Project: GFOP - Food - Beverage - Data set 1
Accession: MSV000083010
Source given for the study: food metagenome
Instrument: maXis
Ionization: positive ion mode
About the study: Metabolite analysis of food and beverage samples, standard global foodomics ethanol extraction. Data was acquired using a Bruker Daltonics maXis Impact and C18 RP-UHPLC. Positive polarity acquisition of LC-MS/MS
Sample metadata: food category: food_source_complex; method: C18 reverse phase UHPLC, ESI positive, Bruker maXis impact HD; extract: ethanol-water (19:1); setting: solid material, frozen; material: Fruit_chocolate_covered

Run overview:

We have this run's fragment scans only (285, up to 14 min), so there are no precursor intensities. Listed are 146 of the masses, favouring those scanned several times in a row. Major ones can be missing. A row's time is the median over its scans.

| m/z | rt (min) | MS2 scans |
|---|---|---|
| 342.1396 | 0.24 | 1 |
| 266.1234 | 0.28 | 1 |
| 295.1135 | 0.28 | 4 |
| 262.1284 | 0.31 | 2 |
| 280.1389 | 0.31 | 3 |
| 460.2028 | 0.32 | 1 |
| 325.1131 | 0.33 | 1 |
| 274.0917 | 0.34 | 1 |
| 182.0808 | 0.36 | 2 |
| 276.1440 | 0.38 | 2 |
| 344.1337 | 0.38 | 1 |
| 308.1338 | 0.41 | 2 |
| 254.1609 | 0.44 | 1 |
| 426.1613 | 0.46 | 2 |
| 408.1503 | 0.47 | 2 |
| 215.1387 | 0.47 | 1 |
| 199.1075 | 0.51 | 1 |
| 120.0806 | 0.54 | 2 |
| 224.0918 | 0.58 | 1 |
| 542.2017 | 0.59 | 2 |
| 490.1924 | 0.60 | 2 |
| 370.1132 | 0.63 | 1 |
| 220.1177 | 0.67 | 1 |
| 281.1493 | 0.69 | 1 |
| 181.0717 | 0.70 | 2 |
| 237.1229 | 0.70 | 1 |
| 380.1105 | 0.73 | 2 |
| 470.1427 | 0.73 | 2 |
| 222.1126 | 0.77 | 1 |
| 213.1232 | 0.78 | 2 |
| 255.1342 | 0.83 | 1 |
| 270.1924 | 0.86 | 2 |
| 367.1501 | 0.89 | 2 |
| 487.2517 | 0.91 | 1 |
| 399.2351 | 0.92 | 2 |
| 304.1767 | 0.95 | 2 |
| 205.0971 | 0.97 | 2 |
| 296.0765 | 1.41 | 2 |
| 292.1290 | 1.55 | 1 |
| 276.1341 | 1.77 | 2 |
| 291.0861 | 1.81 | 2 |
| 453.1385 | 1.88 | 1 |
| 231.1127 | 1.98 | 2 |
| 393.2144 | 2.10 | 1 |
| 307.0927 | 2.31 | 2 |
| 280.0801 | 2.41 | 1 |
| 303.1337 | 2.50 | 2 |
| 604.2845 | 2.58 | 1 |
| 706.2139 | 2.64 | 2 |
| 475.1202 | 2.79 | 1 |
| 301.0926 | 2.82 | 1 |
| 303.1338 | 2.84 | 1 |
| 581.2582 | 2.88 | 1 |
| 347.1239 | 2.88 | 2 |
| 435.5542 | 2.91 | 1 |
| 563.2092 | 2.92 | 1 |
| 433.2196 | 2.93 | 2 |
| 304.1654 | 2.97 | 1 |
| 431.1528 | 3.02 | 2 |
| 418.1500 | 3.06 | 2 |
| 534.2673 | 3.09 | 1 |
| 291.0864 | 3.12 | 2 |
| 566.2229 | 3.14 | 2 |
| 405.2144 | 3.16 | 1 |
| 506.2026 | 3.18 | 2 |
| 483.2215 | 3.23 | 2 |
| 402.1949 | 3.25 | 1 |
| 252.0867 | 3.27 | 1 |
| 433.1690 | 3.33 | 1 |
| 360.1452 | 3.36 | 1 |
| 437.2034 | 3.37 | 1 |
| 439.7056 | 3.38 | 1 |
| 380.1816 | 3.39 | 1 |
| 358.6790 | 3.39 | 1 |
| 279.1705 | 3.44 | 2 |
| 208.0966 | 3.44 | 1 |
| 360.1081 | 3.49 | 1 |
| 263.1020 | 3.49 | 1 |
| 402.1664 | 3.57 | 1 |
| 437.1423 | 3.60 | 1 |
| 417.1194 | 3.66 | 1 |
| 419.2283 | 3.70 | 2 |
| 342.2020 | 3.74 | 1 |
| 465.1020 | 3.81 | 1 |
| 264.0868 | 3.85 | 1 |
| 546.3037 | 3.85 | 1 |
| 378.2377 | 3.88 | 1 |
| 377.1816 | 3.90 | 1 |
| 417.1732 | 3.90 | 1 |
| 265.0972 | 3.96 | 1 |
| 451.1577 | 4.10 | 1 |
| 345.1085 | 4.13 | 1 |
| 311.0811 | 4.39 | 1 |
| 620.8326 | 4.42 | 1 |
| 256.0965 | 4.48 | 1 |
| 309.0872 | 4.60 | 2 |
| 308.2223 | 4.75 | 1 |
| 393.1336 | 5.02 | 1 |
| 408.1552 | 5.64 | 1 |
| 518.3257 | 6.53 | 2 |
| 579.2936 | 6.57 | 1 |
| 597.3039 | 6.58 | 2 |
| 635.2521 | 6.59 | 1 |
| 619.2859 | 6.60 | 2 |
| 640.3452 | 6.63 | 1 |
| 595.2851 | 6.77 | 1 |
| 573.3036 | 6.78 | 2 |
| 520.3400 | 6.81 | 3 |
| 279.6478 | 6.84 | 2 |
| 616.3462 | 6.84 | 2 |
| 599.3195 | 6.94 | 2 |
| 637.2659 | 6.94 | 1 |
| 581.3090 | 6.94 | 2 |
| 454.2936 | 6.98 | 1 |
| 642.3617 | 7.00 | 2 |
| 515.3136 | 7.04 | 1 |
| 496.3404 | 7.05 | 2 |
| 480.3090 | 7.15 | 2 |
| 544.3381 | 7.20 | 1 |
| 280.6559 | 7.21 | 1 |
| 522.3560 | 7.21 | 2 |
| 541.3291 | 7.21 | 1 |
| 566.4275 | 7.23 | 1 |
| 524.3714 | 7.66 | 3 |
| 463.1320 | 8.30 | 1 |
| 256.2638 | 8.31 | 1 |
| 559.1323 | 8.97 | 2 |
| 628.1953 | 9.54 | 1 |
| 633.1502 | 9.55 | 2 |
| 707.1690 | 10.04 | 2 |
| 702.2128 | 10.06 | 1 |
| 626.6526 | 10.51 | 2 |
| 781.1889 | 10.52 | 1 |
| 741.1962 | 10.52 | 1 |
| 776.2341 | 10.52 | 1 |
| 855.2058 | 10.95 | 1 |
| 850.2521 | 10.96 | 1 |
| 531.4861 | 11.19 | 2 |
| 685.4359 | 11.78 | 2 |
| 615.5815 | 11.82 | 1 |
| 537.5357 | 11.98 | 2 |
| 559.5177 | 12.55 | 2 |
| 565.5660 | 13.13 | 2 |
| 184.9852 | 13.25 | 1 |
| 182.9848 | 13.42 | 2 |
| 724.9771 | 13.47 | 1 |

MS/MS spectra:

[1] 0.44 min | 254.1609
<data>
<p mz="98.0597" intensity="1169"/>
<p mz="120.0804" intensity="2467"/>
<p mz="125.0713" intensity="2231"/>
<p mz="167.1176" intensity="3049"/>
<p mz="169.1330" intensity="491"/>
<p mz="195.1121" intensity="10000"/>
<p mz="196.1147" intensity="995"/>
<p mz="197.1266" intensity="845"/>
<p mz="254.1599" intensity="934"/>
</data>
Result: [M+H]+ of C11H19N5O2; a weak lead is Verpacamide A, NC(N)=NCCCC1NC(=O)C2CCCN2C1=O or something close to it. Confidence 0.68.
Annotated peaks: 98.0597 = C5H8NO+; 120.0804 = C8H10N+; 125.0713 = C6H9N2O+; 167.1176 = C9H15N2O+ loss of C2H5N3O; 169.1330 = C9H17N2O+ loss of C2H3N3O; 195.1121 = C10H15N2O2+ loss of CH5N3; 254.1599 = precursor

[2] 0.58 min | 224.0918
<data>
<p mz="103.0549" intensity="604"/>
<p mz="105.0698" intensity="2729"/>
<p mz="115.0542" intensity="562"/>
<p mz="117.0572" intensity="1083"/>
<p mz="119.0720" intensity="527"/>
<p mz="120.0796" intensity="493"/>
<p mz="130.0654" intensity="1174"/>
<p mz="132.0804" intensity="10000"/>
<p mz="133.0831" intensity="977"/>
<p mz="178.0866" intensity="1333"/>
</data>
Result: Tentatively 2-(carboxymethylamino)-3-phenylpropanoic acid, O=C(O)CNC(Cc1ccccc1)C(=O)O (C11H13NO4, [M+H]+). Confidence 0.61.
Annotated peaks: 103.0549 = C8H7+; 105.0698 = C8H9+; 115.0542 = C9H7+; 117.0572 = C8H7N+•; 130.0654 = C9H8N+ loss of C2H6O4; 132.0804 = C9H10N+ loss of C2H4O4; 178.0866 = C10H12NO2+ loss of CH2O2
Possible structures for C11H13NO4 [M+H]+ (probability): 2-(carboxymethylamino)-3-phenylpropanoic acid, O=C(O)CNC(Cc1ccccc1)C(=O)O 0.61; other 0.39

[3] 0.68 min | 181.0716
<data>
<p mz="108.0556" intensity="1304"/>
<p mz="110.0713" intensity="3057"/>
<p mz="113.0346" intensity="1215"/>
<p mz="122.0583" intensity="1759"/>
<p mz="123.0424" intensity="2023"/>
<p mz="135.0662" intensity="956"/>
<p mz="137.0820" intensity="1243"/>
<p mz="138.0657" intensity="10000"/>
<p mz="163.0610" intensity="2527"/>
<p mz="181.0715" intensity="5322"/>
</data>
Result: Neutral formula C7H8N4O2 ([M+H]+); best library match Theobromine, SMILES Cn1cnc2c1c(=O)[nH]c(=O)n2C.
Annotated peaks: 108.0556 = C5H6N3+ loss of C2H3NO2; 110.0713 = C5H8N3+ loss of C2HNO2; 113.0346 = C4H5N2O2+ loss of C3H4N2; 122.0583 = C5H6N4+•; 123.0424 = C5H5N3O+•; 135.0662 = C6H7N4+ loss of CH2O2; 137.0820 = C6H9N4+ loss of CO2; 138.0657 = C6H8N3O+ loss of HNCO; 163.0610 = C7H7N4O+ loss of H2O; 181.0715 = precursor

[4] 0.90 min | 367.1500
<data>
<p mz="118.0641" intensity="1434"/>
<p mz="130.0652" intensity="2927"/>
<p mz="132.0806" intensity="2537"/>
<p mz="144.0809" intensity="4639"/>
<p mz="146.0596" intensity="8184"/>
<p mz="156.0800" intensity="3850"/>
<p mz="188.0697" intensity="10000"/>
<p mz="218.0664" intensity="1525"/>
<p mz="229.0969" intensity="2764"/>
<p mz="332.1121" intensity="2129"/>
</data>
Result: C17H22N2O7, seen as [M+H]+. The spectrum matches 1-beta-D-Glucopyranosyl-L-tryptophan, OC1C(O)C(O)C(CO)OC1n1cc(CC(N)C(=O)O)c2ccccc21 (MSI level 2).
Annotated peaks: 118.0641 = C8H8N+; 130.0652 = C9H8N+ indolylmethyl (quinolinium); 132.0806 = C9H10N+; 144.0809 = C10H10N+; 146.0596 = C9H8NO+; 156.0800 = C11H10N+; 188.0697 = C11H10NO2+; 218.0664 = C8H12NO6+; 229.0969 = C13H13N2O2+; 332.1121 = C17H18NO6+ loss of H2O + NH3

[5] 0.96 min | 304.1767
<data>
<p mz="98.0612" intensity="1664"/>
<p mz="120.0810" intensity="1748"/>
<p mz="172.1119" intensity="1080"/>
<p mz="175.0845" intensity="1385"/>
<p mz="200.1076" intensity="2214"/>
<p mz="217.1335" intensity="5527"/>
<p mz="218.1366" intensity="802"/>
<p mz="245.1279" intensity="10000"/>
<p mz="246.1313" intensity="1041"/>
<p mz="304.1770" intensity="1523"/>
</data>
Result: Likely N=C(N)NCCCC1NC(=O)C(Cc2ccccc2)NC1=O or a close isomer (C15H21N5O2, [M+H]+). Confidence 0.79.
Annotated peaks: 120.0810 = C8H10N+; 172.1119 = C12H14N+; 175.0845 = C8H9N5+•; 200.1076 = C13H14NO+; 217.1335 = C13H17N2O+ loss of C2H5N3O; 245.1279 = C14H17N2O2+ loss of CH5N3; 304.1770 = precursor

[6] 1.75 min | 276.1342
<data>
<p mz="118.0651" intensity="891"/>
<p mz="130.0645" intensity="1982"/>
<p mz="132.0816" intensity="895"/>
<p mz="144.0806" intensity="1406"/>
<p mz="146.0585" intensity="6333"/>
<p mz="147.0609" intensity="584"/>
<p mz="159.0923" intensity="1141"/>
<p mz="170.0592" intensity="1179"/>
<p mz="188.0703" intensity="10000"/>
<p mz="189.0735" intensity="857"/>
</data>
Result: Likely Alanyl-tryptophan, CC(N)C(=O)NC(Cc1c[nH]c2ccccc12)C(=O)O or a close isomer (C14H17N3O3, [M+H]+). Confidence 0.71.
Annotated peaks: 118.0651 = C8H8N+; 130.0645 = C9H8N+; 132.0816 = C9H10N+; 144.0806 = C10H10N+; 159.0923 = C10H11N2+; 170.0592 = C11H8NO+; 188.0703 = C11H10NO2+ loss of C3H8N2O

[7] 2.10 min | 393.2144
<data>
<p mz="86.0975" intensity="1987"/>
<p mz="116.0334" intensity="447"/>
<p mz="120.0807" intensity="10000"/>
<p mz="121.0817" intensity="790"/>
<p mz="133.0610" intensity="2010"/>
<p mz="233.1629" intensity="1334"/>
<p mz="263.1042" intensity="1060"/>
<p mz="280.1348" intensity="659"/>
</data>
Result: [M+H]+ of C19H28N4O5; a weak lead is Leu-Phe-Asn, CC(C)CC(N)C(=O)NC(Cc1ccccc1)C(=O)NC(CC(N)=O)C(=O)O or something close to it. Confidence 0.52. Likely class: Polypeptides.
Annotated peaks: 116.0334 = C4H6NO3+; 120.0807 = C8H10N+; 133.0610 = C4H9N2O3+; 263.1042 = C16H13N3O+•
Possible structures for C19H28N4O5 [M+H]+ (probability): Leu-Phe-Asn, CC(C)CC(N)C(=O)NC(Cc1ccccc1)C(=O)NC(CC(N)=O)C(=O)O 0.08; Ile-Phe-Asn, CCC(C)C(N)C(=O)NC(Cc1ccccc1)C(=O)NC(CC(N)=O)C(=O)O 0.04; other 0.88

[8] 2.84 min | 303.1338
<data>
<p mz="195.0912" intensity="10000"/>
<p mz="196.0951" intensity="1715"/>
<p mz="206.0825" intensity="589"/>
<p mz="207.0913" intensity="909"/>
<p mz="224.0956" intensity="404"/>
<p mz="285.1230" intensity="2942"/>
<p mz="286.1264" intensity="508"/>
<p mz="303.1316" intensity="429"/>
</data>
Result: Tentatively Aspergillspin B, OCC(O)C(O)CC(O)c1nccc2c1[nH]c1ccccc12 (C16H18N2O4, [M+H]+). Confidence 0.63.
Annotated peaks: 195.0912 = C13H11N2+; 207.0913 = C14H11N2+; 285.1230 = C16H17N2O3+ loss of H2O; 303.1316 = precursor
Possible structures for C16H18N2O4 [M+H]+ (probability): Aspergillspin B, OCC(O)C(O)CC(O)c1nccc2c1[nH]c1ccccc12 0.63; other 0.37

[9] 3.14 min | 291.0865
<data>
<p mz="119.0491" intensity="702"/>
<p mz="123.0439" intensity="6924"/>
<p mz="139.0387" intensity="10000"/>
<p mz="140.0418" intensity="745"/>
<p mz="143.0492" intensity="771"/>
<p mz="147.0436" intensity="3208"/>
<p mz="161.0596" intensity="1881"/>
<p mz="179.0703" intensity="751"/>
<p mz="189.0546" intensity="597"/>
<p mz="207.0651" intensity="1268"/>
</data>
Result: [M+H]+ of epicatechin (C15H14O6); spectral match. Oc1cc(O)c2c(c1)OC(c1ccc(O)c(O)c1)C(O)C2 Alternative with the same formula: 3`,4,4`,5,7-Pentahydroxyflavan (Oc1cc(O)c2c(c1)OC(c1ccc(O)c(O)c1)CC2O).
Annotated peaks: 119.0491 = C8H7O+; 123.0439 = C7H7O2+; 139.0387 = C7H7O3+; 143.0492 = C10H7O+; 147.0436 = C9H7O2+; 161.0596 = C10H9O2+; 179.0703 = C10H11O3+; 189.0546 = C11H9O3+; 207.0651 = C11H11O4+ loss of C4H4O2

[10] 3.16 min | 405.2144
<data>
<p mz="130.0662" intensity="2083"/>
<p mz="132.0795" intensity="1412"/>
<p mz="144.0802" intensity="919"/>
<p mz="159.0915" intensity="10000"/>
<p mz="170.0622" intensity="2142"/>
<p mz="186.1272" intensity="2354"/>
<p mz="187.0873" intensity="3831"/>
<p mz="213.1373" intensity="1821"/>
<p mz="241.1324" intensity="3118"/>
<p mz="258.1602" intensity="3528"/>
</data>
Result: [M+H]+ of C20H28N4O5; a weak lead is CC(C)C(NC(=O)C(N)Cc1c[nH]c2ccccc12)C(=O)NC(C(=O)O)C(C)O or something close to it. Confidence 0.62.
Annotated peaks: 144.0802 = C10H10N+; 159.0915 = C10H11N2+; 186.1272 = C13H16N+; 187.0873 = C11H11N2O+; 241.1324 = C15H17N2O+; 258.1602 = C15H20N3O+

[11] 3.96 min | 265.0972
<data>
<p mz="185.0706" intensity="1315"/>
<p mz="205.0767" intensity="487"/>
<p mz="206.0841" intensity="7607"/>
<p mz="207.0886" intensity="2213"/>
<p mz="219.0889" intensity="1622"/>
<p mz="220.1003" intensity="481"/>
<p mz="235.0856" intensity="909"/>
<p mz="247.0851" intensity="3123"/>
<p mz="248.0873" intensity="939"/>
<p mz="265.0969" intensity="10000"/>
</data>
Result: [M+H]+ of C16H12N2O2, probably Perlolyrine, OCc1ccc(-c2nccc3c2[nH]c2ccccc23)o1. Confidence 0.74.
Annotated peaks: 185.0706 = C11H9N2O+ loss of C5H4O; 205.0767 = C14H9N2+ loss of C2H4O2; 206.0841 = C14H10N2+•; 235.0856 = C15H11N2O+ loss of CH2O; 265.0969 = precursor
Possible structures for C16H12N2O2 [M+H]+ (probability): Perlolyrine, OCc1ccc(-c2nccc3c2[nH]c2ccccc23)o1 0.74; other 0.26

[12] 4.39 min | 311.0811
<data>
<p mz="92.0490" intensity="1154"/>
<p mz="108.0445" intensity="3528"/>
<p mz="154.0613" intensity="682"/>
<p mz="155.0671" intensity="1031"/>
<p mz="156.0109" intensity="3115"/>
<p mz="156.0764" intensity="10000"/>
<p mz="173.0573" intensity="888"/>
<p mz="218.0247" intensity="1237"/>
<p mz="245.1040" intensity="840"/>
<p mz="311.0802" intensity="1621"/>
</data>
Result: [M+H]+ of C12H14N4O4S, probably Sulfadimethoxine, COc1cc(NS(=O)(=O)c2ccc(N)cc2)nc(OC)n1. Confidence 0.78.
Annotated peaks: 92.0490 = C6H6N+ (piece *c1ccc(N)cc1); 108.0445 = C6H6NO+; 154.0613 = C6H8N3O2+ (piece *Nc1cc(OC)nc(OC)n1); 156.0109 = C6H6NO2S+ (piece *S(=O)(=O)c1ccc(N)cc1); 156.0764 = C6H10N3O2+ (piece *Nc1cc(OC)nc(OC)n1); 218.0247 = C9H6N4OS+•; 245.1040 = C12H13N4O2+ loss of H2O2S; 311.0802 = precursor
Possible structures for C12H14N4O4S [M+H]+ (probability): Sulfadimethoxine, COc1cc(NS(=O)(=O)c2ccc(N)cc2)nc(OC)n1 0.78; sulphamoprine, COc1cc(OC)nc(NS(=O)(=O)c2ccc(N)cc2)n1 0.09; Sulfadoxine, COc1ncnc(NS(=O)(=O)c2ccc(N)cc2)c1OC 0.05; other 0.08

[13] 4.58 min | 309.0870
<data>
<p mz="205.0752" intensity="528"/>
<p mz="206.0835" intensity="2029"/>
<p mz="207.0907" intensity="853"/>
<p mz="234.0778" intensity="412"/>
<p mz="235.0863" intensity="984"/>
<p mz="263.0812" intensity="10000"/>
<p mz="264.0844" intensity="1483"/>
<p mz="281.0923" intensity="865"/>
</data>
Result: [M+H]+ of C17H12N2O4, probably Flazin, O=C(O)c1cc2c([nH]c3ccccc32)c(-c2ccc(CO)o2)n1. Confidence 0.81.
Annotated peaks: 205.0752 = C14H9N2+; 206.0835 = C14H10N2+•; 207.0907 = C14H11N2+; 235.0863 = C15H11N2O+ loss of C2H2O3; 263.0812 = C16H11N2O2+ loss of CH2O2; 281.0923 = C16H13N2O3+ loss of CO
Possible structures for C17H12N2O4 [M+H]+ (probability): Flazin, O=C(O)c1cc2c([nH]c3ccccc32)c(-c2ccc(CO)o2)n1 0.81; other 0.19

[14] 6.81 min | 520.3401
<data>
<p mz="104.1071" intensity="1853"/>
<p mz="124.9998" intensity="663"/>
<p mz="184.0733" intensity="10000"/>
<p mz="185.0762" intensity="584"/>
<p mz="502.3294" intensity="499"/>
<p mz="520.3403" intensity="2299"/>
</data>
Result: Lipid: LPC 18:2 (C26H50NO7P, [M+H]+).
Annotated peaks: 104.1071 = C5H14NO+; 124.9998 = C2H6O4P+; 184.0733 = C5H15NO4P+; 502.3294 = C26H49NO6P+ loss of H2O; 520.3403 = precursor

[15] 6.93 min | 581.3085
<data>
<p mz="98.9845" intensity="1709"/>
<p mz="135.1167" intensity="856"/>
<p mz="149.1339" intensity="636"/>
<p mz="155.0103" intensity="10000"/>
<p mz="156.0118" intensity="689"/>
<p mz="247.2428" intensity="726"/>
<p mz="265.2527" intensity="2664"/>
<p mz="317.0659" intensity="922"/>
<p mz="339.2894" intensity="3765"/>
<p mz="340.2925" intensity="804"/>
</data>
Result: Tentatively the lipid LPI 18:1 (C27H51O12P, [M+H-H2O]+). Confidence 0.54.
Annotated peaks: 98.9845 = H4O4P+; 135.1167 = C10H15+; 155.0103 = C3H8O5P+; 247.2428 = C18H31+; 265.2527 = C18H33O+; 339.2894 = C21H39O3+

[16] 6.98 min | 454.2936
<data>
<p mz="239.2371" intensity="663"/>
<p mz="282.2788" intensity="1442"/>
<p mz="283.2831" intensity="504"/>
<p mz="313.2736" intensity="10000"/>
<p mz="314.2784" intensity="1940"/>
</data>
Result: Lipid: LPE 16:0 (C21H44NO7P, [M+H]+).
Annotated peaks: 239.2371 = C16H31O+; 282.2788 = C18H36NO+; 313.2736 = C19H37O3+

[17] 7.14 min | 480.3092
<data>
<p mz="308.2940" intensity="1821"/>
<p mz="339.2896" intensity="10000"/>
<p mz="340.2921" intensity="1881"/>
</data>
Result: Level 3: LPE 18:1 | C23H46NO7P | [M+H]+.
Annotated peaks: 308.2940 = C20H38NO+; 339.2896 = C21H39O3+

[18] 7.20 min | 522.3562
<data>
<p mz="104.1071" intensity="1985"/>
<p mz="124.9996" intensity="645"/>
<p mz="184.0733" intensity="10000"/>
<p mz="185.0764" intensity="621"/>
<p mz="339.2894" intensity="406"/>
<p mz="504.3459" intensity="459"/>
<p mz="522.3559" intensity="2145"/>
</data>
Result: LPC 18:1, C26H52NO7P, [M+H]+; lysophosphatidylcholine by its class-specific fragments.
Annotated peaks: 104.1071 = C5H14NO+; 124.9996 = C2H6O4P+; 184.0733 = C5H15NO4P+; 339.2894 = C21H39O3+; 504.3459 = C26H51NO6P+ loss of H2O; 522.3559 = precursor

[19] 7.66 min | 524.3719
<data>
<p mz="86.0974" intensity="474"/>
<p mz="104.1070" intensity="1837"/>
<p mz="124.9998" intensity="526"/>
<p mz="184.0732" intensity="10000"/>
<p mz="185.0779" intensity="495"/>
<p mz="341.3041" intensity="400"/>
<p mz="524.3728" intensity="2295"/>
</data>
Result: [M+H]+ of LPC 18:0, C26H54NO7P (rule-based lipid annotation).
Annotated peaks: 104.1070 = C5H14NO+; 124.9998 = C2H6O4P+; 184.0732 = C5H15NO4P+; 341.3041 = C21H41O3+; 524.3728 = precursor

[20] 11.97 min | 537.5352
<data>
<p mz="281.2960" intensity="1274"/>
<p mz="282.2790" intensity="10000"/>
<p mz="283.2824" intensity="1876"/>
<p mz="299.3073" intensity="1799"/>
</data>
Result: [M+H]+ of C34H68N2O2; a weak lead is N-[2-(hexadecanoylamino)ethyl]hexadecanamide, CCCCCCCCCCCCCCCC(=O)NCCNC(=O)CCCCCCCCCCCCCCC or something close to it. Confidence 0.68. Likely class: Fatty Acyls.
Annotated peaks: 281.2960 = C18H37N2+; 282.2790 = C18H36NO+

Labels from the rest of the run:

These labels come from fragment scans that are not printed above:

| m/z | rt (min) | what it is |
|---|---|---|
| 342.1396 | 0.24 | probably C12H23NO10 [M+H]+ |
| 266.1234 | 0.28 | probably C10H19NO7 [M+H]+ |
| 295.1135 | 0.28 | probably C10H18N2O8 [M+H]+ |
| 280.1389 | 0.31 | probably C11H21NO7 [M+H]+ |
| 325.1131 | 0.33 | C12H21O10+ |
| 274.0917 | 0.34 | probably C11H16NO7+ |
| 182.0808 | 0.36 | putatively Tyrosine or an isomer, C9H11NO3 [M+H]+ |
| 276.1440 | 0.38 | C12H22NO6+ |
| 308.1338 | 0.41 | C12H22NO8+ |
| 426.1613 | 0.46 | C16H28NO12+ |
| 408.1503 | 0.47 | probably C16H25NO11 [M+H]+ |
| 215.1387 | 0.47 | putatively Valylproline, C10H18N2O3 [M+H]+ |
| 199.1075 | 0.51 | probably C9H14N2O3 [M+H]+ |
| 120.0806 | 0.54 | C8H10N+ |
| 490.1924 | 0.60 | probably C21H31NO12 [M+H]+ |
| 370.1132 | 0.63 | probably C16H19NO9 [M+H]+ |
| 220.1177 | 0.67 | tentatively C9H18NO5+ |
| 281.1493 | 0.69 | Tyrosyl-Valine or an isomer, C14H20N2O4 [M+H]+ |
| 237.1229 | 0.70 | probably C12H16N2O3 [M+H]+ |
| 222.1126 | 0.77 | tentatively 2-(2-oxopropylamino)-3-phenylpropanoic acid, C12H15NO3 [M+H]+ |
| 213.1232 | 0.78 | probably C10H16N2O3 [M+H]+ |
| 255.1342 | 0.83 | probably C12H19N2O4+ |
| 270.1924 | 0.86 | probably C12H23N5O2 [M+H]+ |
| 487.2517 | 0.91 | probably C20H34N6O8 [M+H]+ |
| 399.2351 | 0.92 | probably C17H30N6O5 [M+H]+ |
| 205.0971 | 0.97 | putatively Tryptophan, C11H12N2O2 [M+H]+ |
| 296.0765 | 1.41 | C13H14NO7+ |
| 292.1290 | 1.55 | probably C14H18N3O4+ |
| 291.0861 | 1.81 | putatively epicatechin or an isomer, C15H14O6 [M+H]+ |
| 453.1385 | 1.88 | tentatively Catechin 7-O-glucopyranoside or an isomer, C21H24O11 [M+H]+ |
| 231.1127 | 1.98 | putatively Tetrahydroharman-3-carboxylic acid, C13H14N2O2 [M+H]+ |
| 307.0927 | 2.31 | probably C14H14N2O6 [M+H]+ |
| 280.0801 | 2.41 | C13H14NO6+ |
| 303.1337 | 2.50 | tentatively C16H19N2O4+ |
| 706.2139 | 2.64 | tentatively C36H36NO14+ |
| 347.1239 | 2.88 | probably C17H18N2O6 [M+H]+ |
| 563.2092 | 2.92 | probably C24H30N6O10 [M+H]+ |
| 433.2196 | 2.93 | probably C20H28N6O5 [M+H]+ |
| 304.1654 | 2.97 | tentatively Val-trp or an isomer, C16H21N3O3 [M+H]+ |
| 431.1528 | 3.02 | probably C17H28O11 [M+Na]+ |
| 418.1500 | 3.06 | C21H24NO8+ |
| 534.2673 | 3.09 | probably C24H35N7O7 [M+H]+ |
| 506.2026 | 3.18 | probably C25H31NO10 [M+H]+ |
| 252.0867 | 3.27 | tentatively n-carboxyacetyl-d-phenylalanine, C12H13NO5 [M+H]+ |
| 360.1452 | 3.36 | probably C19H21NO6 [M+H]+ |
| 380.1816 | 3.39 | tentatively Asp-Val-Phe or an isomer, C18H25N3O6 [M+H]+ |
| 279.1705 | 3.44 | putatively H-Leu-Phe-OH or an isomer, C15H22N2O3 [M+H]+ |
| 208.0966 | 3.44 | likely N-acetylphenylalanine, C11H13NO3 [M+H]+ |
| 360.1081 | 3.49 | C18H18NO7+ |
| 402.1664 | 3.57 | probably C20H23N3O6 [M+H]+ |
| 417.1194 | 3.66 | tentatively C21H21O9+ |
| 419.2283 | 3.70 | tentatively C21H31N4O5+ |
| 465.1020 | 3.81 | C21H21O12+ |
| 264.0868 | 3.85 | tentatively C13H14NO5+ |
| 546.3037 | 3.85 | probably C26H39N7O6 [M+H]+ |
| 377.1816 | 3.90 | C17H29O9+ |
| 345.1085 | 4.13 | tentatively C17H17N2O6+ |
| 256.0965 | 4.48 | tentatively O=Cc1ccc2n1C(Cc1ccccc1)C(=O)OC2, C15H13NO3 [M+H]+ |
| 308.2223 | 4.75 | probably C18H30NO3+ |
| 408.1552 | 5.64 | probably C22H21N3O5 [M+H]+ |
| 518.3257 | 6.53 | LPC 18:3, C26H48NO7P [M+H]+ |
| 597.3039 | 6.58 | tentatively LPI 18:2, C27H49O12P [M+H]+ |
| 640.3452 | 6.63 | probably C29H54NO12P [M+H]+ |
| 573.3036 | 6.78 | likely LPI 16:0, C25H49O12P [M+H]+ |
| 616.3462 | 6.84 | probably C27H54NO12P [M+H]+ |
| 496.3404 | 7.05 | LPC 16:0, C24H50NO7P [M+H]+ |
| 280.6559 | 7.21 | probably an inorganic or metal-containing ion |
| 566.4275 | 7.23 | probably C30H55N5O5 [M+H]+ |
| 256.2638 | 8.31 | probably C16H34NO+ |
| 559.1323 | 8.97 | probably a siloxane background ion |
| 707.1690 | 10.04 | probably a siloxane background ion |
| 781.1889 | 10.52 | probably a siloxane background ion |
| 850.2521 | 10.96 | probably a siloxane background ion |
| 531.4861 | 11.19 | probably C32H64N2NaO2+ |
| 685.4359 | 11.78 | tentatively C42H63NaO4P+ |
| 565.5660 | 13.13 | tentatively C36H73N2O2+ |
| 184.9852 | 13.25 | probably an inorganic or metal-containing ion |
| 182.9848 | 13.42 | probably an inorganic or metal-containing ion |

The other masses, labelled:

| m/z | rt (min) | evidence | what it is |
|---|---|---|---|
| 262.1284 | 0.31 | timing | probably [M+H-H2O]+ of the molecule that gives 280.1389 (C11H21NO7) |
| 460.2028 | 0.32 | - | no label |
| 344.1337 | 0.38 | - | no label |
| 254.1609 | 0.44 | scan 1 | tentatively Verpacamide A or an isomer, C11H19N5O2 [M+H]+ |
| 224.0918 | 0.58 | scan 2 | tentatively 2-(carboxymethylamino)-3-phenylpropanoic acid, C11H13NO4 [M+H]+ |
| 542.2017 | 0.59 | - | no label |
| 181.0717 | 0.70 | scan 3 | putatively Theobromine, C7H8N4O2 [M+H]+ |
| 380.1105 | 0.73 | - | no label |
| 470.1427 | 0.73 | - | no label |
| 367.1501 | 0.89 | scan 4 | putatively 1-beta-D-Glucopyranosyl-L-tryptophan, C17H22N2O7 [M+H]+ |
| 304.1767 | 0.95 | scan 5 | likely N=C(N)NCCCC1NC(=O)C(Cc2ccccc2)NC1=O or an isomer, C15H21N5O2 [M+H]+ |
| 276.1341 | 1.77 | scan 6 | likely Alanyl-tryptophan or an isomer, C14H17N3O3 [M+H]+ |
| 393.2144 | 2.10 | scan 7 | tentatively Leu-Phe-Asn or an isomer, C19H28N4O5 [M+H]+ |
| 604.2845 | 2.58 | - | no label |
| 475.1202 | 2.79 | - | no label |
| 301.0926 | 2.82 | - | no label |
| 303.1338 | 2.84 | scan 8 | tentatively Aspergillspin B, C16H18N2O4 [M+H]+ |
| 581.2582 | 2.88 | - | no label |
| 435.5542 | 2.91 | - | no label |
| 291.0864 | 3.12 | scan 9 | putatively epicatechin or an isomer, C15H14O6 [M+H]+ |
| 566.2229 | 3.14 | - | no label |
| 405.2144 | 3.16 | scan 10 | tentatively CC(C)C(NC(=O)C(N)Cc1c[nH]c2ccccc12)C(=O)NC(C(=O)O)C(C)O or an isomer, C20H28N4O5 [M+H]+ |
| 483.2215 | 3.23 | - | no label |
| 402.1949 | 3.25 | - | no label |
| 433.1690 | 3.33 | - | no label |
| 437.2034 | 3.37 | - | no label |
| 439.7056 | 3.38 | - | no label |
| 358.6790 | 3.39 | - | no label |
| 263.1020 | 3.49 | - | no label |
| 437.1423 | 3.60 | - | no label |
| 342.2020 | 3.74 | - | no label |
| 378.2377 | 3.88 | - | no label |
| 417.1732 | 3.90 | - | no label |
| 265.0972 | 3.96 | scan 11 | likely Perlolyrine, C16H12N2O2 [M+H]+ |
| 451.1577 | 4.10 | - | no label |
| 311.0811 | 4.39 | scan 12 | likely Sulfadimethoxine, C12H14N4O4S [M+H]+, often an added standard |
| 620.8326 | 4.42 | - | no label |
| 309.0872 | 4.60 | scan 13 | likely Flazin, C17H12N2O4 [M+H]+ |
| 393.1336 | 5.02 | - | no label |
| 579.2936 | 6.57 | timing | probably [M+H-H2O]+ of the molecule that gives 597.3039 (tentatively LPI 18:2) |
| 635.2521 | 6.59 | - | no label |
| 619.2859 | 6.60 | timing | probably [M+Na]+ of the molecule that gives 597.3039 (tentatively LPI 18:2) |
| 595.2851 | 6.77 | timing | probably [M+Na]+ of the molecule that gives 573.3036 (likely LPI 16:0) |
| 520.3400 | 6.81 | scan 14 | LPC 18:2, C26H50NO7P [M+H]+ |
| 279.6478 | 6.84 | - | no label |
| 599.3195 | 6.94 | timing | probably [M+H]+ of the molecule that gives 581.3090 (tentatively LPI 18:1) |
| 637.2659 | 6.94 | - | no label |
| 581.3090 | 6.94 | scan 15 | tentatively LPI 18:1, C27H51O12P [M+H-H2O]+ |
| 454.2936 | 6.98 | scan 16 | LPE 16:0, C21H44NO7P [M+H]+ |
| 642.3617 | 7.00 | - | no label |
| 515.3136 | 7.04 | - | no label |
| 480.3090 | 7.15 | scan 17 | LPE 18:1, C23H46NO7P [M+H]+ |
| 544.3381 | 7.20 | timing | probably [M+Na]+ of the molecule that gives 522.3560 (LPC 18:1) |
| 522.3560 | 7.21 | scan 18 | LPC 18:1, C26H52NO7P [M+H]+ |
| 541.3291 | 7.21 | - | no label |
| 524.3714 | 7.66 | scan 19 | LPC 18:0, C26H54NO7P [M+H]+ |
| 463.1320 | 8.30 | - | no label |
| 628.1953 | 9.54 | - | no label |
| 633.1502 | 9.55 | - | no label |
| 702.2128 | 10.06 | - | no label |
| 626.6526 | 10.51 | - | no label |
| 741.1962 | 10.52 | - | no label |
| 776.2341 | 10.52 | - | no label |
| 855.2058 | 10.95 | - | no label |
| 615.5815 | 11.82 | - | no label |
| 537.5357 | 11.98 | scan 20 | tentatively N-[2-(hexadecanoylamino)ethyl]hexadecanamide or an isomer, C34H68N2O2 [M+H]+, usually a lab contaminant |
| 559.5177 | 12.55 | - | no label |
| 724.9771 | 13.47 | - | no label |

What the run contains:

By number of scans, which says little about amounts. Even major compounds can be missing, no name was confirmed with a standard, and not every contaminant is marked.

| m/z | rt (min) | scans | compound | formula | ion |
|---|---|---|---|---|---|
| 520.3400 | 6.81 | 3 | LPC 18:2 | C26H50NO7P | [M+H]+ |
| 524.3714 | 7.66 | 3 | LPC 18:0 | C26H54NO7P | [M+H]+ |
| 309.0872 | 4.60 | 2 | likely Flazin | C17H12N2O4 | [M+H]+ |
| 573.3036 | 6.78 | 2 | likely LPI 16:0 | C25H49O12P | [M+H]+ |
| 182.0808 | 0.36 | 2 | putatively Tyrosine or an isomer | C9H11NO3 | [M+H]+ |
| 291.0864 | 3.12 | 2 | putatively epicatechin or an isomer | C15H14O6 | [M+H]+ |
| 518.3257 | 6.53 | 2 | LPC 18:3 | C26H48NO7P | [M+H]+ |
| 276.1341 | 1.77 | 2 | likely Alanyl-tryptophan or an isomer | C14H17N3O3 | [M+H]+ |
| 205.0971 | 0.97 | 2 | putatively Tryptophan | C11H12N2O2 | [M+H]+ |
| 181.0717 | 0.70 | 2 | putatively Theobromine | C7H8N4O2 | [M+H]+ |
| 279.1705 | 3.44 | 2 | putatively H-Leu-Phe-OH or an isomer | C15H22N2O3 | [M+H]+ |
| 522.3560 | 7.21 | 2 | LPC 18:1 | C26H52NO7P | [M+H]+ |
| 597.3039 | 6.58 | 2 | tentatively LPI 18:2 | C27H49O12P | [M+H]+ |
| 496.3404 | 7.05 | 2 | LPC 16:0 | C24H50NO7P | [M+H]+ |
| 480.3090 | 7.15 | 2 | LPE 18:1 | C23H46NO7P | [M+H]+ |
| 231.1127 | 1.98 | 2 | putatively Tetrahydroharman-3-carboxylic acid | C13H14N2O2 | [M+H]+ |
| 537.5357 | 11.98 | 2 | tentatively N-[2-(hexadecanoylamino)ethyl]hexadecanamide or an isomer, usually a lab contaminant | C34H68N2O2 | [M+H]+ |
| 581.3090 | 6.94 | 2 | tentatively LPI 18:1 | C27H51O12P | [M+H-H2O]+ |
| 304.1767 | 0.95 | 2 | likely N=C(N)NCCCC1NC(=O)C(Cc2ccccc2)NC1=O or an isomer | C15H21N5O2 | [M+H]+ |
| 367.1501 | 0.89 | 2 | putatively 1-beta-D-Glucopyranosyl-L-tryptophan | C17H22N2O7 | [M+H]+ |
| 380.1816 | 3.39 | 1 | tentatively Asp-Val-Phe or an isomer | C18H25N3O6 | [M+H]+ |
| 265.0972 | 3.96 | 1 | likely Perlolyrine | C16H12N2O2 | [M+H]+ |
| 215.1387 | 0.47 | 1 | putatively Valylproline | C10H18N2O3 | [M+H]+ |
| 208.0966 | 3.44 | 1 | likely N-acetylphenylalanine | C11H13NO3 | [M+H]+ |
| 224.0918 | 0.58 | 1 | tentatively 2-(carboxymethylamino)-3-phenylpropanoic acid | C11H13NO4 | [M+H]+ |
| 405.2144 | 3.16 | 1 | tentatively CC(C)C(NC(=O)C(N)Cc1c[nH]c2ccccc12)C(=O)NC(C(=O)O)C(C)O or an isomer | C20H28N4O5 | [M+H]+ |
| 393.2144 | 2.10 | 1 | tentatively Leu-Phe-Asn or an isomer | C19H28N4O5 | [M+H]+ |
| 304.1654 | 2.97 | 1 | tentatively Val-trp or an isomer | C16H21N3O3 | [M+H]+ |
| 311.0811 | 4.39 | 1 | likely Sulfadimethoxine, often an added standard | C12H14N4O4S | [M+H]+ |
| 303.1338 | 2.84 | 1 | tentatively Aspergillspin B | C16H18N2O4 | [M+H]+ |
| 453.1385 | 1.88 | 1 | tentatively Catechin 7-O-glucopyranoside or an isomer | C21H24O11 | [M+H]+ |
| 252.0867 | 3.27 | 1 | tentatively n-carboxyacetyl-d-phenylalanine | C12H13NO5 | [M+H]+ |
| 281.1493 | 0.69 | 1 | Tyrosyl-Valine or an isomer | C14H20N2O4 | [M+H]+ |
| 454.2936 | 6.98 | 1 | LPE 16:0 | C21H44NO7P | [M+H]+ |
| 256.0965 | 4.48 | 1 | tentatively O=Cc1ccc2n1C(Cc1ccccc1)C(=O)OC2 | C15H13NO3 | [M+H]+ |
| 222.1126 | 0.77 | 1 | tentatively 2-(2-oxopropylamino)-3-phenylpropanoic acid | C12H15NO3 | [M+H]+ |
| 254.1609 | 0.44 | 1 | tentatively Verpacamide A or an isomer | C11H19N5O2 | [M+H]+ |